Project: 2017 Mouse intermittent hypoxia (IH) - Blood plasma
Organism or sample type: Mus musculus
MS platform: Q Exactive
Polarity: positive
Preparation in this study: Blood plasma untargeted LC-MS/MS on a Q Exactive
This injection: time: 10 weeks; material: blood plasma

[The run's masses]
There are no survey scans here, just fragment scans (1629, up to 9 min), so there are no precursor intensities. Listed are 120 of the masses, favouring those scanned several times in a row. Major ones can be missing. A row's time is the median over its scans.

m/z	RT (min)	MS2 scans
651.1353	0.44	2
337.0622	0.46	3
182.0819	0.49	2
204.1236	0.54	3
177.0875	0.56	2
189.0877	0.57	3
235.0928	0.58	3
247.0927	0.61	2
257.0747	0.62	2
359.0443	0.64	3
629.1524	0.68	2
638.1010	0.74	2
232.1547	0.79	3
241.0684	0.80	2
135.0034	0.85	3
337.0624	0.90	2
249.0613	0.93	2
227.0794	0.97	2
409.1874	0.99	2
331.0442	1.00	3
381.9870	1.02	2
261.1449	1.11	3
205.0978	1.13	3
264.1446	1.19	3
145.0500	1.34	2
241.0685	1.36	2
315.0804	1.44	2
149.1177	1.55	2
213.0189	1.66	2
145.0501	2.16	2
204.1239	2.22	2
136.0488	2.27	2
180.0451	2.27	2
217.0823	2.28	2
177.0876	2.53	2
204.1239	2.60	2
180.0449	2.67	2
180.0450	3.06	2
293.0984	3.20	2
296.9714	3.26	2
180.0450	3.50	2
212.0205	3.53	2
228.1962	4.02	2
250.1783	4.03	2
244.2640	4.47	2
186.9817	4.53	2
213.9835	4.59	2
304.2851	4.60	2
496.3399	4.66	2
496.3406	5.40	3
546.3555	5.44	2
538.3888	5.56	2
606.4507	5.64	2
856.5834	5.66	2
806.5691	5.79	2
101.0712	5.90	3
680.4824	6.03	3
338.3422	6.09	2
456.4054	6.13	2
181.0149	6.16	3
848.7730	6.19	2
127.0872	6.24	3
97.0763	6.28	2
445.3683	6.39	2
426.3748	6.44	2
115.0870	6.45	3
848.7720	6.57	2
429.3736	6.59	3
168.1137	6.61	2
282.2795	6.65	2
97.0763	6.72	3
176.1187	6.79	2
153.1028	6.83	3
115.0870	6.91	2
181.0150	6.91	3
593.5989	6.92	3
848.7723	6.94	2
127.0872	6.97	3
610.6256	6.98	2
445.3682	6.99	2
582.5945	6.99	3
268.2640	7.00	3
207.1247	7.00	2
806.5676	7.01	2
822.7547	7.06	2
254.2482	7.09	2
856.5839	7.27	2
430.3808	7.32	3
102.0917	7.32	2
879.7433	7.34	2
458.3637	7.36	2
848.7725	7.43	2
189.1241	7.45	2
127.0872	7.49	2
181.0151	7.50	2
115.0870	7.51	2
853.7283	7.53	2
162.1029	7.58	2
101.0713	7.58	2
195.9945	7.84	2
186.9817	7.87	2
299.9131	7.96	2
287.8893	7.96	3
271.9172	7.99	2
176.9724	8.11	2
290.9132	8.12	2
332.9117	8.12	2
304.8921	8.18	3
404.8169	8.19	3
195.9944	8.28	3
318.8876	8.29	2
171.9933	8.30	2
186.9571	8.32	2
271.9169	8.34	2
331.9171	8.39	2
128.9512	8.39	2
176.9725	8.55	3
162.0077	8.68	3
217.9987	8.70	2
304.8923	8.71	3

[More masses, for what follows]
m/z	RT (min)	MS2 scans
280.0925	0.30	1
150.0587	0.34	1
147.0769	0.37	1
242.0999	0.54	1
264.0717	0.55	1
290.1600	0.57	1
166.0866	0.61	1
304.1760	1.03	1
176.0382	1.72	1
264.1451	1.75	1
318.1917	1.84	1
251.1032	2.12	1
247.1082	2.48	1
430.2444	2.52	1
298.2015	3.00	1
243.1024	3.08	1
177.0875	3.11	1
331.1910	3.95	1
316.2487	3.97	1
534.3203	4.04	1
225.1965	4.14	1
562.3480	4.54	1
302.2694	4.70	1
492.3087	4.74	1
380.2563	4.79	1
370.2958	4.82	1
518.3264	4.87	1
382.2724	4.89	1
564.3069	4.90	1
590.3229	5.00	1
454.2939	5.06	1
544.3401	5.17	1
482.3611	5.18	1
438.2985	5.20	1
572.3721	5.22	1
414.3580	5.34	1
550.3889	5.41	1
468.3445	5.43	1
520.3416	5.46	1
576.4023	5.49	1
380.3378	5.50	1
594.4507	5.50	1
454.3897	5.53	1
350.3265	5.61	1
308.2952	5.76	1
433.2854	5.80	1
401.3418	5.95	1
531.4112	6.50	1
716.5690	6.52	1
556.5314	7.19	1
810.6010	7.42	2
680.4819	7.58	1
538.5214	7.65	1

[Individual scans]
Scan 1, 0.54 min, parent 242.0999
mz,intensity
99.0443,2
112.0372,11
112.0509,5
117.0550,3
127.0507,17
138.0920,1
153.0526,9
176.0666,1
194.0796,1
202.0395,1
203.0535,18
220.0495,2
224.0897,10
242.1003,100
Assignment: [M+Na]+ of C9H17NO5, probably pantothenic acid, CC(C)(CO)C(O)C(=O)NCCC(=O)O.

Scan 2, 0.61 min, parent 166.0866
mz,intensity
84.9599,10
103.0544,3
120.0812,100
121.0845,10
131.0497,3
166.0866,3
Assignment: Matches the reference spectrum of Phenylalanine. Formula C9H11NO2, ion [M+H]+, structure C(N)(Cc1ccccc1)C(=O)O. Belongs to Carboxylic acids and derivatives.
Peak formulas, by exact mass:
  103.0544: C8H7+ loss of CH5NO2
  120.0812: C8H10N+ loss of CH2O2
  131.0497: C9H7O+ loss of H2O + NH3
  166.0866: C9H12NO2+ (precursor)

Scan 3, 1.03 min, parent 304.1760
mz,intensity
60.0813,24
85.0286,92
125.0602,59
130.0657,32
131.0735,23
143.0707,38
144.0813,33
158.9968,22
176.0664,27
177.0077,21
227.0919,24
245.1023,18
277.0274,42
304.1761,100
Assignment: acylcarnitine; CAR 7:1;O2; C14H25NO6; [M+H]+.
Peak formulas, by exact mass:
  60.0813: C3H10N+
  85.0286: C4H5O2+
  125.0602: C7H9O2+
  130.0657: C9H8N+
  131.0735: C9H9N+•
  143.0707: C7H11O3+
  144.0813: C10H10N+
  227.0919: C11H15O5+
  245.1023: C11H17O6+ loss of C3H9N
  304.1761: C14H26NO6+ (precursor)

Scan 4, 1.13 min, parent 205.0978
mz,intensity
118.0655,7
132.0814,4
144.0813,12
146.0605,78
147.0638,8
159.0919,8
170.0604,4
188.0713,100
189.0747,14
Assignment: [M+H]+, C11H12N2O2, NC(Cc1c[nH]c2ccccc12)C(=O)O, Tryptophan [level 2] The spectrum does not separate it from O=C(O)CNCc1c[nH]c2ccccc12. Belongs to Indoles and derivatives.
Peak formulas, by exact mass:
  118.0655: C8H8N+ loss of C3H5NO2
  132.0814: C9H10N+ loss of C2H3NO2
  144.0813: C10H10N+ loss of CH3NO2
  146.0605: C9H8NO+ loss of C2H5NO
  159.0919: C10H11N2+ loss of CH2O2
  170.0604: C11H8NO+ loss of H2O + NH3
  188.0713: C11H10NO2+ loss of NH3

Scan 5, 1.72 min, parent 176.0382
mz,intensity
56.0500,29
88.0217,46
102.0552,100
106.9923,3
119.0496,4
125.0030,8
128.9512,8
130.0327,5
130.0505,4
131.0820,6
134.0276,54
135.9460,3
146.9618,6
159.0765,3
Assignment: [M+H]+ of C6H9NO3S, probably CC(=O)N1CSCC1C(=O)O. Confidence 0.71. Class: Carboxylic acids and derivatives.
Peak formulas, by exact mass:
  56.0500: C3H6N+
  88.0217: C3H6NS+ loss of C3H4O3
  102.0552: C4H8NO2+ loss of C2H2OS
  130.0327: C5H8NOS+ loss of CH2O2
  130.0505: C5H8NO3+ loss of CH2S
  134.0276: C4H8NO2S+ loss of C2H2O
Structure candidates for C6H9NO3S [M+H]+, most likely first:
  CC(=O)N1CSCC1C(=O)O (0.71)
  not listed (0.29)

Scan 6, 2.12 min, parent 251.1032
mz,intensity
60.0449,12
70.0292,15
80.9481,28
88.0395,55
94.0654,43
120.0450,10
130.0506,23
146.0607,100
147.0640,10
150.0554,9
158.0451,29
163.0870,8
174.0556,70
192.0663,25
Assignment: C12H14N2O4, [M+H]+, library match (level 2). SMILES CC(=O)NC(CC(=O)c1ccccc1N)C(=O)O.
Peak formulas, by exact mass:
  60.0449: C2H6NO+
  70.0292: C3H4NO+
  88.0395: C3H6NO2+
  94.0654: C6H8N+ from *c1ccccc1N
  120.0450: C7H6NO+ from *C(=O)c1ccccc1N
  130.0506: C5H8NO3+ from *CC(NC(C)=O)C(=O)O
  146.0607: C9H8NO+
  150.0554: C8H8NO2+
  158.0451: C6H8NO4+ from *C(=O)CC(NC(C)=O)C(=O)O
  163.0870: C9H11N2O+ loss of C3H4O3
  174.0556: C10H8NO2+ loss of C2H7NO2
  192.0663: C10H10NO3+ from *C(CC(=O)c1ccccc1N)C(=O)O

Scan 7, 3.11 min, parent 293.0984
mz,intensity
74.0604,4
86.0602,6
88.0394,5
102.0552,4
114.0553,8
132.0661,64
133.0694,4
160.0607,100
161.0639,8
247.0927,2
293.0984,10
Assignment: EDTA, C10H16N2O8, [M+H]+, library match (level 2). SMILES O=C(O)CN(CCN(CC(=O)O)CC(=O)O)CC(=O)O. Class: Carboxylic acids and derivatives.
Peak formulas, by exact mass:
  74.0604: C3H8NO+
  86.0602: C4H8NO+
  88.0394: C3H6NO2+
  102.0552: C4H8NO2+
  114.0553: C5H8NO2+
  132.0661: C5H10NO3+
  160.0607: C6H10NO4+ from *CCN(CC(=O)O)CC(=O)O
  247.0927: C9H15N2O6+ loss of CH2O2
  293.0984: C10H17N2O8+ (precursor)

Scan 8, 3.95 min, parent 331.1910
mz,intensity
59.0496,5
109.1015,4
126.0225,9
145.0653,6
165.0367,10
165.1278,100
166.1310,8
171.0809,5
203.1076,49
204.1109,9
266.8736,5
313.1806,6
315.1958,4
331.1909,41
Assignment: [M+H]+ of C20H26O4; best candidate, uncertain: 15-Hydroxy-7-oxodehydroabietic acid, CC(C)(O)c1ccc2c(c1)C(=O)CC1C(C)(C(=O)O)CCCC21C. Confidence 0.63.
Peak formulas, by exact mass:
  59.0496: C3H7O+
  145.0653: C10H9O+
  165.1278: C11H17O+
  171.0809: C12H11O+
  203.1076: C13H15O2+
  313.1806: C20H25O3+ loss of H2O
  331.1909: C20H27O4+ (precursor)
Structure candidates for C20H26O4 [M+H]+, most likely first:
  15-Hydroxy-7-oxodehydroabietic acid, CC(C)(O)c1ccc2c(c1)C(=O)CC1C(C)(C(=O)O)CCCC21C (0.63)
  CC(C)c1cc2c(cc1O)C(=O)CC1C(C)(C(=O)O)CCCC21C (0.04)
  not listed (0.33)

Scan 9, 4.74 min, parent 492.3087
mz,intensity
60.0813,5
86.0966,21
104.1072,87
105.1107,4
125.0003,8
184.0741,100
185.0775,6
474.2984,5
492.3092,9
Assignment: lysophosphatidylcholine; LPC 16:2; C24H46NO7P; [M+H]+.
Peak formulas, by exact mass:
  60.0813: C3H10N+
  86.0966: C5H12N+
  104.1072: C5H14NO+
  125.0003: C2H6O4P+
  184.0741: C5H15NO4P+
  474.2984: C24H45NO6P+ loss of H2O
  492.3092: C24H47NO7P+ (precursor)

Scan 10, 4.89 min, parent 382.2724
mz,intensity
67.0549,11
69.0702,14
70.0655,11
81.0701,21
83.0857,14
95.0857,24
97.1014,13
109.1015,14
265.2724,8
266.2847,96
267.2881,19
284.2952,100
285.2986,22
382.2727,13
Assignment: Lipid SPBP 18:0;O2 (C18H40NO5P, [M+H]+); chains and positions are not fixed. Confidence 0.92.
Peak formulas, by exact mass:
  67.0549: C5H7+
  69.0702: C5H9+
  70.0655: C4H8N+
  81.0701: C6H9+
  83.0857: C6H11+
  95.0857: C7H11+
  97.1014: C7H13+
  109.1015: C8H13+
  284.2952: C18H38NO+ loss of H3PO4
  382.2727: C18H41NO5P+ (precursor)

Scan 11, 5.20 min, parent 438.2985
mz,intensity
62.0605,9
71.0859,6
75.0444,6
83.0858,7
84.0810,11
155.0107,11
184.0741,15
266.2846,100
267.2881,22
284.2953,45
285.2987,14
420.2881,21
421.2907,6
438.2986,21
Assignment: C21H44NO6P, [M+H]+: LPE O-16:1 or an isomer (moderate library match).
Peak formulas, by exact mass:
  83.0858: C6H11+
  84.0810: C5H10N+
  155.0107: C3H8O5P+
  266.2846: C18H36N+
  284.2953: C18H38NO+
  420.2881: C21H43NO5P+ loss of H2O
  438.2986: C21H45NO6P+ (precursor)

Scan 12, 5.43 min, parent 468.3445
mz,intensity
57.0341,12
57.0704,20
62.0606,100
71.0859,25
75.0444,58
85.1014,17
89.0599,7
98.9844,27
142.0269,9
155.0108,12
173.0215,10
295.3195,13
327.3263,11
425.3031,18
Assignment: Likely the lipid LPE O-18:0 (C23H50NO6P, [M+H]+). Confidence 0.71.
Peak formulas, by exact mass:
  57.0341: C3H5O+
  57.0704: C4H9+
  62.0606: C2H8NO+
  71.0859: C5H11+
  75.0444: C3H7O2+
  85.1014: C6H13+
  98.9844: H4O4P+
  142.0269: C2H9NO4P+
  155.0108: C3H8O5P+
  173.0215: C3H10O6P+
  327.3263: C21H43O2+
  425.3031: C21H46O6P+ loss of C2H5N

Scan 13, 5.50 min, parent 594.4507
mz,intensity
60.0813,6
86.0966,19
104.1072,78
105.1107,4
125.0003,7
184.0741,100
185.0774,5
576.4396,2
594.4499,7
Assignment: Lipid: LPC 23:0 (C31H64NO7P, [M+H]+).
Peak formulas, by exact mass:
  60.0813: C3H10N+
  86.0966: C5H12N+
  104.1072: C5H14NO+
  125.0003: C2H6O4P+
  184.0741: C5H15NO4P+
  594.4499: C31H65NO7P+ (precursor)

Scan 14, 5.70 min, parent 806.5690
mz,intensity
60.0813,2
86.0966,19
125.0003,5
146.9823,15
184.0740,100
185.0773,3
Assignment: Lipid PC 38:6 (C46H80NO8P, [M+H]+); chains and positions are not fixed. Confidence 0.97.
Peak formulas, by exact mass:
  86.0966: C5H12N+
  125.0003: C2H6O4P+
  184.0740: C5H15NO4P+

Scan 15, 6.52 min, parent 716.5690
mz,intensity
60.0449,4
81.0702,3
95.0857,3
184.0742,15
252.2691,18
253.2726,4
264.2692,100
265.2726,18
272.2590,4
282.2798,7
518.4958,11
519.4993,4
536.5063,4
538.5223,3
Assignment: Likely the lipid HexCer 34:1;O3 (C40H77NO9, [M+H]+). Confidence 0.73.
Peak formulas, by exact mass:
  252.2691: C17H34N+
  264.2692: C18H34N+
  282.2798: C18H36NO+
  518.4958: C34H64NO2+
  536.5063: C34H66NO3+

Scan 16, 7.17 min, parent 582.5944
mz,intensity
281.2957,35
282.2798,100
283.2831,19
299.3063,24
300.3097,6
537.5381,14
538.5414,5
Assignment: [M+NH4]+ of C36H72N2O2; probably N-[2-(hexadecanoylamino)ethyl]octadecanamide, CCCCCCCCCCCCCCCCCC(=O)NCCNC(=O)CCCCCCCCCCCCCCC or a near isomer. Confidence 0.72.
Peak formulas, by exact mass:
  281.2957: C18H37N2+
  282.2798: C18H36NO+
  299.3063: C18H39N2O+
  537.5381: C34H69N2O2+ loss of C2H7N

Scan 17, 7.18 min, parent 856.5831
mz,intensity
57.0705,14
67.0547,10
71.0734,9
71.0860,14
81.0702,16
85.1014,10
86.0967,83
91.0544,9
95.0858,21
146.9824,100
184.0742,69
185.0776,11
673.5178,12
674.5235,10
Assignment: Lipid PC 40:6 (C48H84NO8P, [M+Na]+); chains and positions are not fixed. Confidence 0.91.
Peak formulas, by exact mass:
  57.0705: C4H9+
  67.0547: C5H7+
  71.0860: C5H11+
  81.0702: C6H9+
  85.1014: C6H13+
  86.0967: C5H12N+
  91.0544: C7H7+
  95.0858: C7H11+
  146.9824: C2H5NaO4P+

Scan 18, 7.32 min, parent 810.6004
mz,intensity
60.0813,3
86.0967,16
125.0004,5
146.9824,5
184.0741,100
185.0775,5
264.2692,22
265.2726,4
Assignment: Lipid PC 38:4 (C46H84NO8P, [M+H]+); chains and positions are not fixed. Confidence 0.98.
Peak formulas, by exact mass:
  86.0967: C5H12N+
  125.0004: C2H6O4P+
  184.0741: C5H15NO4P+
  264.2692: C18H34N+

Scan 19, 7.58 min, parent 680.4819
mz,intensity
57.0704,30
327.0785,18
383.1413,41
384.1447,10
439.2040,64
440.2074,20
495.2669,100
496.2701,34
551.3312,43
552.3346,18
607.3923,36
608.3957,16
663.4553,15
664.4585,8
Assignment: [M+NH4]+ of C42H63O4P; best candidate, uncertain: Tris(2,4-di-tert-butylphenyl)phosphate, CC(C)(C)c1ccc(OP(=O)(Oc2ccc(C(C)(C)C)cc2C(C)(C)C)Oc2ccc(C(C)(C)C)cc2C(C)(C)C)c(C(C)(C)C)c1. Confidence 0.65. Class: Organic phosphoric acids and derivatives.
Peak formulas, by exact mass:
  57.0704: C4H9+
  327.0785: C18H16O4P+
  383.1413: C22H24O4P+
  439.2040: C26H32O4P+
  495.2669: C30H40O4P+
  551.3312: C34H48O4P+
  607.3923: C38H56O4P+ loss of C4H11N
  663.4553: C42H64O4P+ loss of NH3
Structure candidates for C42H63O4P [M+NH4]+, most likely first:
  Tris(2,4-di-tert-butylphenyl)phosphate, CC(C)(C)c1ccc(OP(=O)(Oc2ccc(C(C)(C)C)cc2C(C)(C)C)Oc2ccc(C(C)(C)C)cc2C(C)(C)C)c(C(C)(C)C)c1 (0.65)
  not listed (0.35)

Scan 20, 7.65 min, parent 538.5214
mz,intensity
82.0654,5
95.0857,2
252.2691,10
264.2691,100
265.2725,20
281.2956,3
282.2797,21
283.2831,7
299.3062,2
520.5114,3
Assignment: Level 3: Cer 18:1;O2/16:0 | C34H67NO3 | [M+H]+.
Peak formulas, by exact mass:
  82.0654: C5H8N+
  252.2691: C17H34N+
  264.2691: C18H34N+
  282.2797: C18H36NO+

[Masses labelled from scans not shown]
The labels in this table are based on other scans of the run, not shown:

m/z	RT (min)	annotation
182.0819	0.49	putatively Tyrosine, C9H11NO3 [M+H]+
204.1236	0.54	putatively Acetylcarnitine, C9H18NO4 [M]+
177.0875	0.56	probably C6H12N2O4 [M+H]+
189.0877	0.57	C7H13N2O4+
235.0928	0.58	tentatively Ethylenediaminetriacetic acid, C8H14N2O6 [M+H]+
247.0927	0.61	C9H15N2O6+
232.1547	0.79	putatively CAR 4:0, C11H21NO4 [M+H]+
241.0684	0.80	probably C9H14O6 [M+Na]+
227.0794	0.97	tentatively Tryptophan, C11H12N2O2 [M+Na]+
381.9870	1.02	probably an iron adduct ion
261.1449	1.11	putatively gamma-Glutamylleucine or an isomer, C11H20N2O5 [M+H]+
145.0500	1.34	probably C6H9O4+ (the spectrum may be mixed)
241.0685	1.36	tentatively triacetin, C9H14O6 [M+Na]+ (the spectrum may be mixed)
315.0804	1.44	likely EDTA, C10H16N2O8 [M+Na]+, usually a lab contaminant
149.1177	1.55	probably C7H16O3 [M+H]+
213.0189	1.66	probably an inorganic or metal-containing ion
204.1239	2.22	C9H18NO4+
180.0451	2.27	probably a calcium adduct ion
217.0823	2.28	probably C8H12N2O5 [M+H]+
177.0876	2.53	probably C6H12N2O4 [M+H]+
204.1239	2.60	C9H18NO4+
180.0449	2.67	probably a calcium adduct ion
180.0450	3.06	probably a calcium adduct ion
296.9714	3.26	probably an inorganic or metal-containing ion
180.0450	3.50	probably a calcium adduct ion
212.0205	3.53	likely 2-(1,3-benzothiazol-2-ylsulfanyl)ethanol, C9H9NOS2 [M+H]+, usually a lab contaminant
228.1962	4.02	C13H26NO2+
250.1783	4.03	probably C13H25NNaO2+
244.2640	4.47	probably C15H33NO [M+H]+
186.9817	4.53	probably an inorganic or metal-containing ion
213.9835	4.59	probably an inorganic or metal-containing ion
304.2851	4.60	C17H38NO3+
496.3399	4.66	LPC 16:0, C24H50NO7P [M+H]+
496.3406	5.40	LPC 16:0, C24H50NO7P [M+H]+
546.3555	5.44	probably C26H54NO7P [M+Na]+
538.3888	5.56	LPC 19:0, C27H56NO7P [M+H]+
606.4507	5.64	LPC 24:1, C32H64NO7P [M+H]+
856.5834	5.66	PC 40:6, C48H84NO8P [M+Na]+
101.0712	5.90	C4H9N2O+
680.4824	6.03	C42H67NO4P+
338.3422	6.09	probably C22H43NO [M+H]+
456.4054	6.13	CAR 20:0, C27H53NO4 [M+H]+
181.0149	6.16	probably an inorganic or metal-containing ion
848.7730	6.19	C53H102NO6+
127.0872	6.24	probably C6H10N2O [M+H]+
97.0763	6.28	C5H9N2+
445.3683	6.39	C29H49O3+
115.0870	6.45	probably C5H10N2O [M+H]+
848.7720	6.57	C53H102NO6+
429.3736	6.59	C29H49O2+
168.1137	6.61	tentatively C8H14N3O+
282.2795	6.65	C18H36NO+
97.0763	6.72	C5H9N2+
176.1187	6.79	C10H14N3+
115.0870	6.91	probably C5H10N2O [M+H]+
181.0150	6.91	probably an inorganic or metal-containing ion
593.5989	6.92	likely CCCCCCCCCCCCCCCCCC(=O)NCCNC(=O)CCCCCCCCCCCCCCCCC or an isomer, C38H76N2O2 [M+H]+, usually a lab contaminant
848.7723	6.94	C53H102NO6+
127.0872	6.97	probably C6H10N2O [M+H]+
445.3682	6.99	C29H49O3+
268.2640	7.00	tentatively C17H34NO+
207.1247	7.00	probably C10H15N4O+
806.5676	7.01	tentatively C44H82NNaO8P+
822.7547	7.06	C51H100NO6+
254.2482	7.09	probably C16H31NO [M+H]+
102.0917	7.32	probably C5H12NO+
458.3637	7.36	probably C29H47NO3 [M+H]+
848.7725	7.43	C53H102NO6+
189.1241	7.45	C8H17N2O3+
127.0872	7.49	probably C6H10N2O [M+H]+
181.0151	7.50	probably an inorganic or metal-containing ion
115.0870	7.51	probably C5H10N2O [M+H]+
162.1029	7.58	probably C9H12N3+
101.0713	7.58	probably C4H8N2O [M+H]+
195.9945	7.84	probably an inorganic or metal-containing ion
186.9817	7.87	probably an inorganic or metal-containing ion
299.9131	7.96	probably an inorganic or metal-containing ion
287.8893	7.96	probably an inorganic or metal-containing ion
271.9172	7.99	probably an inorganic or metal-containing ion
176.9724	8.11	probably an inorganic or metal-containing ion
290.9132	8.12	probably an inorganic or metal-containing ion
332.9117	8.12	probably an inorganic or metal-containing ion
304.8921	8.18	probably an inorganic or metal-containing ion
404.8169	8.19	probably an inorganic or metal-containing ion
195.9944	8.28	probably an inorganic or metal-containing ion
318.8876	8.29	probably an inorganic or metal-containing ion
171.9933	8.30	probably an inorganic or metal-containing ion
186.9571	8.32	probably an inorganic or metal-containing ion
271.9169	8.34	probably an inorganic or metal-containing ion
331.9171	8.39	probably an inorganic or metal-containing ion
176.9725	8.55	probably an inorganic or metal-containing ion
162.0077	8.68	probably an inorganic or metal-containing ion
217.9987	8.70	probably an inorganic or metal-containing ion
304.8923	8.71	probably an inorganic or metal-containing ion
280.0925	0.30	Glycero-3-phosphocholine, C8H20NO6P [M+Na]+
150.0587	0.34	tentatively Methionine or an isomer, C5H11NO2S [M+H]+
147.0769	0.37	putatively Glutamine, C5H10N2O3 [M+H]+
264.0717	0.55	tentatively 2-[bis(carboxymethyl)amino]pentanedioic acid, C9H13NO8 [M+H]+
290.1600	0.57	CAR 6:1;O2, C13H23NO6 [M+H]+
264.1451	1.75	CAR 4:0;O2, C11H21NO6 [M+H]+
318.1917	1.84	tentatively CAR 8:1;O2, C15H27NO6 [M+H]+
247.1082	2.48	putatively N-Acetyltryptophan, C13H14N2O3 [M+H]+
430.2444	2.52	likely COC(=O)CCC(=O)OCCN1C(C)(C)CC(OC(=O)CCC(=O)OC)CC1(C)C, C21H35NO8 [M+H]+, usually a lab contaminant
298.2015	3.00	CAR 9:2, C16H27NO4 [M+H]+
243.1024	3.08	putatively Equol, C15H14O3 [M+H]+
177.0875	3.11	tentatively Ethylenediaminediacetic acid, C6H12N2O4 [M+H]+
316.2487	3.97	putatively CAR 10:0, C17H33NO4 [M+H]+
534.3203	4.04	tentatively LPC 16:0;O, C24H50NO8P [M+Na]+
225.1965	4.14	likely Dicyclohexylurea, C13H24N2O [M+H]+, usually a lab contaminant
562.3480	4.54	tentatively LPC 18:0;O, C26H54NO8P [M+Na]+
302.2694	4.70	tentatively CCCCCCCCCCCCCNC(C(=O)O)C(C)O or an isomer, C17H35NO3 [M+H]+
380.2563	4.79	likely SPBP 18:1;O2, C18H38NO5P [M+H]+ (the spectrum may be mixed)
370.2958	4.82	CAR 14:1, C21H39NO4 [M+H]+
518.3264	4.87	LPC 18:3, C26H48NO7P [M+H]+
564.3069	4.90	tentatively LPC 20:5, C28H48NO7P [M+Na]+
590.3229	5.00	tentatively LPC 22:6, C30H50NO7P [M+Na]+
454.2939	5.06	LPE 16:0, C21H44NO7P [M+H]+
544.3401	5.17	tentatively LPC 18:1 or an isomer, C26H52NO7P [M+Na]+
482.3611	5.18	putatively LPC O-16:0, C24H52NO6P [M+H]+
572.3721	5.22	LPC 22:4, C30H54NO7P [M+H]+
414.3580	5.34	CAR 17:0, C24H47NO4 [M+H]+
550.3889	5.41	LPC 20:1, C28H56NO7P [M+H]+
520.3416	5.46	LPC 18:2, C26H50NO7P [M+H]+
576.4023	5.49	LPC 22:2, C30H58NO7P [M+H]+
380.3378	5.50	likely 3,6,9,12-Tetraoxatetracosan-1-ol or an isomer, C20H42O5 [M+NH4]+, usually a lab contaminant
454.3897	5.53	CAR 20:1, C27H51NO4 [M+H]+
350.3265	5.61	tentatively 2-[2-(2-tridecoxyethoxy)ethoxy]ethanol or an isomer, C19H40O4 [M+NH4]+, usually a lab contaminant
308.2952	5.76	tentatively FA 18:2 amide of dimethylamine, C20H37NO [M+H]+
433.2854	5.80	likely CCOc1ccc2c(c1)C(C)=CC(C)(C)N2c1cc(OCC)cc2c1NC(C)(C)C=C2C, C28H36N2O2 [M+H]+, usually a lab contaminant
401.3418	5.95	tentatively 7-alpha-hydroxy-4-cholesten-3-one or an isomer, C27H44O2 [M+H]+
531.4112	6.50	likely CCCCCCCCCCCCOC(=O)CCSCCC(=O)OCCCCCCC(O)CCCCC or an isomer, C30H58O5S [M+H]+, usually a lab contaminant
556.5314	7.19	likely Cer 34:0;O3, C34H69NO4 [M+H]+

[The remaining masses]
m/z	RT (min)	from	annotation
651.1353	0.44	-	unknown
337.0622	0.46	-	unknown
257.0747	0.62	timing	probably [M+Na]+ of the molecule that gives 235.0928 (tentatively Ethylenediaminetriacetic acid)
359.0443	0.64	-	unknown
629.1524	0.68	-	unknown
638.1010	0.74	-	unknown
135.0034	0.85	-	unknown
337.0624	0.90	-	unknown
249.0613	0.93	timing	probably [M+2Na-H]+ of the molecule that gives 227.0794 (tentatively Tryptophan)
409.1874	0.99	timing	probably [2M+H]+ of the molecule that gives 227.0794 (tentatively Tryptophan)
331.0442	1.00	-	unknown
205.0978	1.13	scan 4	putatively Tryptophan or an isomer, C11H12N2O2 [M+H]+
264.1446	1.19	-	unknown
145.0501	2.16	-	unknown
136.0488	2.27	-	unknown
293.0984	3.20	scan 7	putatively EDTA, C10H16N2O8 [M+H]+, usually a lab contaminant
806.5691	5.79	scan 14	PC 38:6, C46H80NO8P [M+H]+
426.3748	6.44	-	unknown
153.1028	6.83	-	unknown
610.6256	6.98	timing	probably [M+NH4]+ of the molecule that gives 593.5989 (C38H76N2O2), usually a lab contaminant
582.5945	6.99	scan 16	likely N-[2-(hexadecanoylamino)ethyl]octadecanamide or an isomer, C36H72N2O2 [M+NH4]+, usually a lab contaminant
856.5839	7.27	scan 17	PC 40:6, C48H84NO8P [M+Na]+
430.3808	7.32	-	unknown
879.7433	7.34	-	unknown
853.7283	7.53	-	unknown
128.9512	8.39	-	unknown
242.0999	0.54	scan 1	likely pantothenic acid, C9H17NO5 [M+Na]+
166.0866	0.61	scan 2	putatively Phenylalanine, C9H11NO2 [M+H]+
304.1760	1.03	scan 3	CAR 7:1;O2, C14H25NO6 [M+H]+
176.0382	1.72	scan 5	likely CC(=O)N1CSCC1C(=O)O, C6H9NO3S [M+H]+
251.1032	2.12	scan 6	putatively CC(=O)NC(CC(=O)c1ccccc1N)C(=O)O, C12H14N2O4 [M+H]+
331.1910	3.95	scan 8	tentatively 15-Hydroxy-7-oxodehydroabietic acid, C20H26O4 [M+H]+
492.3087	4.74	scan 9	LPC 16:2, C24H46NO7P [M+H]+
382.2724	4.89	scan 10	SPBP 18:0;O2, C18H40NO5P [M+H]+
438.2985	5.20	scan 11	tentatively LPE O-16:1 or an isomer, C21H44NO6P [M+H]+
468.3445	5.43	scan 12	likely LPE O-18:0, C23H50NO6P [M+H]+
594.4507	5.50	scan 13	LPC 23:0, C31H64NO7P [M+H]+
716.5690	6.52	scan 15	likely HexCer 34:1;O3, C40H77NO9 [M+H]+
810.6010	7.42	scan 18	PC 38:4, C46H84NO8P [M+H]+
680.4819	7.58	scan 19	tentatively Tris(2,4-di-tert-butylphenyl)phosphate, C42H63O4P [M+NH4]+, usually a lab contaminant
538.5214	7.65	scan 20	Cer 18:1;O2/16:0, C34H67NO3 [M+H]+

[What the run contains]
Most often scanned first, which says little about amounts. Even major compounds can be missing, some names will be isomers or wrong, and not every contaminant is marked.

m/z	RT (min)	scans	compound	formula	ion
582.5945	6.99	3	likely N-[2-(hexadecanoylamino)ethyl]octadecanamide or an isomer, usually a lab contaminant	C36H72N2O2	[M+NH4]+
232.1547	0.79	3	putatively CAR 4:0	C11H21NO4	[M+H]+
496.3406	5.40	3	LPC 16:0	C24H50NO7P	[M+H]+
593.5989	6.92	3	likely CCCCCCCCCCCCCCCCCC(=O)NCCNC(=O)CCCCCCCCCCCCCCCCC or an isomer, usually a lab contaminant	C38H76N2O2	[M+H]+
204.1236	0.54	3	putatively Acetylcarnitine	C9H18NO4	[M]+
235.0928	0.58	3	tentatively Ethylenediaminetriacetic acid	C8H14N2O6	[M+H]+
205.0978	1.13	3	putatively Tryptophan or an isomer	C11H12N2O2	[M+H]+
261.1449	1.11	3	putatively gamma-Glutamylleucine or an isomer	C11H20N2O5	[M+H]+
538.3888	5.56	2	LPC 19:0	C27H56NO7P	[M+H]+
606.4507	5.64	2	LPC 24:1	C32H64NO7P	[M+H]+
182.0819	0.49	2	putatively Tyrosine	C9H11NO3	[M+H]+
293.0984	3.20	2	putatively EDTA, usually a lab contaminant	C10H16N2O8	[M+H]+
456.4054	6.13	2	CAR 20:0	C27H53NO4	[M+H]+
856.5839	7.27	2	PC 40:6	C48H84NO8P	[M+Na]+
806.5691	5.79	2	PC 38:6	C46H80NO8P	[M+H]+
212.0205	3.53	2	likely 2-(1,3-benzothiazol-2-ylsulfanyl)ethanol, usually a lab contaminant	C9H9NOS2	[M+H]+
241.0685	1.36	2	tentatively triacetin (the spectrum may be mixed)	C9H14O6	[M+Na]+
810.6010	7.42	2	PC 38:4	C46H84NO8P	[M+H]+
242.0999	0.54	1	likely pantothenic acid	C9H17NO5	[M+Na]+
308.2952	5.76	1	tentatively FA 18:2 amide of dimethylamine	C20H37NO	[M+H]+
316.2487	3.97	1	putatively CAR 10:0	C17H33NO4	[M+H]+
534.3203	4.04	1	tentatively LPC 16:0;O	C24H50NO8P	[M+Na]+
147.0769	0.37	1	putatively Glutamine	C5H10N2O3	[M+H]+
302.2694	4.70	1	tentatively CCCCCCCCCCCCCNC(C(=O)O)C(C)O or an isomer	C17H35NO3	[M+H]+
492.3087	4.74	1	LPC 16:2	C24H46NO7P	[M+H]+
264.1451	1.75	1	CAR 4:0;O2	C11H21NO6	[M+H]+
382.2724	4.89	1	SPBP 18:0;O2	C18H40NO5P	[M+H]+
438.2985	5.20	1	tentatively LPE O-16:1 or an isomer	C21H44NO6P	[M+H]+
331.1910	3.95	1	tentatively 15-Hydroxy-7-oxodehydroabietic acid	C20H26O4	[M+H]+
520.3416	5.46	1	LPC 18:2	C26H50NO7P	[M+H]+
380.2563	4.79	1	likely SPBP 18:1;O2 (the spectrum may be mixed)	C18H38NO5P	[M+H]+
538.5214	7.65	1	Cer 18:1;O2/16:0	C34H67NO3	[M+H]+
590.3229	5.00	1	tentatively LPC 22:6	C30H50NO7P	[M+Na]+
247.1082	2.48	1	putatively N-Acetyltryptophan	C13H14N2O3	[M+H]+
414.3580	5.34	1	CAR 17:0	C24H47NO4	[M+H]+
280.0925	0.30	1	Glycero-3-phosphocholine	C8H20NO6P	[M+Na]+
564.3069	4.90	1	tentatively LPC 20:5	C28H48NO7P	[M+Na]+
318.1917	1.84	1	tentatively CAR 8:1;O2	C15H27NO6	[M+H]+
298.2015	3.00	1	CAR 9:2	C16H27NO4	[M+H]+
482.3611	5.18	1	putatively LPC O-16:0	C24H52NO6P	[M+H]+
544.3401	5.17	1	tentatively LPC 18:1 or an isomer	C26H52NO7P	[M+Na]+
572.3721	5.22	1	LPC 22:4	C30H54NO7P	[M+H]+
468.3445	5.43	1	likely LPE O-18:0	C23H50NO6P	[M+H]+
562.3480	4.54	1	tentatively LPC 18:0;O	C26H54NO8P	[M+Na]+
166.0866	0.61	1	putatively Phenylalanine	C9H11NO2	[M+H]+
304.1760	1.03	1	CAR 7:1;O2	C14H25NO6	[M+H]+
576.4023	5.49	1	LPC 22:2	C30H58NO7P	[M+H]+
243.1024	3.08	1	putatively Equol	C15H14O3	[M+H]+
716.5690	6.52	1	likely HexCer 34:1;O3	C40H77NO9	[M+H]+
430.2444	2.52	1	likely COC(=O)CCC(=O)OCCN1C(C)(C)CC(OC(=O)CCC(=O)OC)CC1(C)C, usually a lab contaminant	C21H35NO8	[M+H]+
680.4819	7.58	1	tentatively Tris(2,4-di-tert-butylphenyl)phosphate, usually a lab contaminant	C42H63O4P	[M+NH4]+
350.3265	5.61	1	tentatively 2-[2-(2-tridecoxyethoxy)ethoxy]ethanol or an isomer, usually a lab contaminant	C19H40O4	[M+NH4]+
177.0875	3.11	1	tentatively Ethylenediaminediacetic acid	C6H12N2O4	[M+H]+
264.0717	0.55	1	tentatively 2-[bis(carboxymethyl)amino]pentanedioic acid	C9H13NO8	[M+H]+
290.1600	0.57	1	CAR 6:1;O2	C13H23NO6	[M+H]+
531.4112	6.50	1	likely CCCCCCCCCCCCOC(=O)CCSCCC(=O)OCCCCCCC(O)CCCCC or an isomer, usually a lab contaminant	C30H58O5S	[M+H]+
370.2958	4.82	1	CAR 14:1	C21H39NO4	[M+H]+
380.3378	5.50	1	likely 3,6,9,12-Tetraoxatetracosan-1-ol or an isomer, usually a lab contaminant	C20H42O5	[M+NH4]+
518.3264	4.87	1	LPC 18:3	C26H48NO7P	[M+H]+
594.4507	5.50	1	LPC 23:0	C31H64NO7P	[M+H]+
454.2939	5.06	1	LPE 16:0	C21H44NO7P	[M+H]+
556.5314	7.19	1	likely Cer 34:0;O3	C34H69NO4	[M+H]+
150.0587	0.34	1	tentatively Methionine or an isomer	C5H11NO2S	[M+H]+
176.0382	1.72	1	likely CC(=O)N1CSCC1C(=O)O	C6H9NO3S	[M+H]+
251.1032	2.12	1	putatively CC(=O)NC(CC(=O)c1ccccc1N)C(=O)O	C12H14N2O4	[M+H]+
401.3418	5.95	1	tentatively 7-alpha-hydroxy-4-cholesten-3-one or an isomer	C27H44O2	[M+H]+
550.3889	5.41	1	LPC 20:1	C28H56NO7P	[M+H]+
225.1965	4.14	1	likely Dicyclohexylurea, usually a lab contaminant	C13H24N2O	[M+H]+
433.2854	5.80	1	likely CCOc1ccc2c(c1)C(C)=CC(C)(C)N2c1cc(OCC)cc2c1NC(C)(C)C=C2C, usually a lab contaminant	C28H36N2O2	[M+H]+
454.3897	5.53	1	CAR 20:1	C27H51NO4	[M+H]+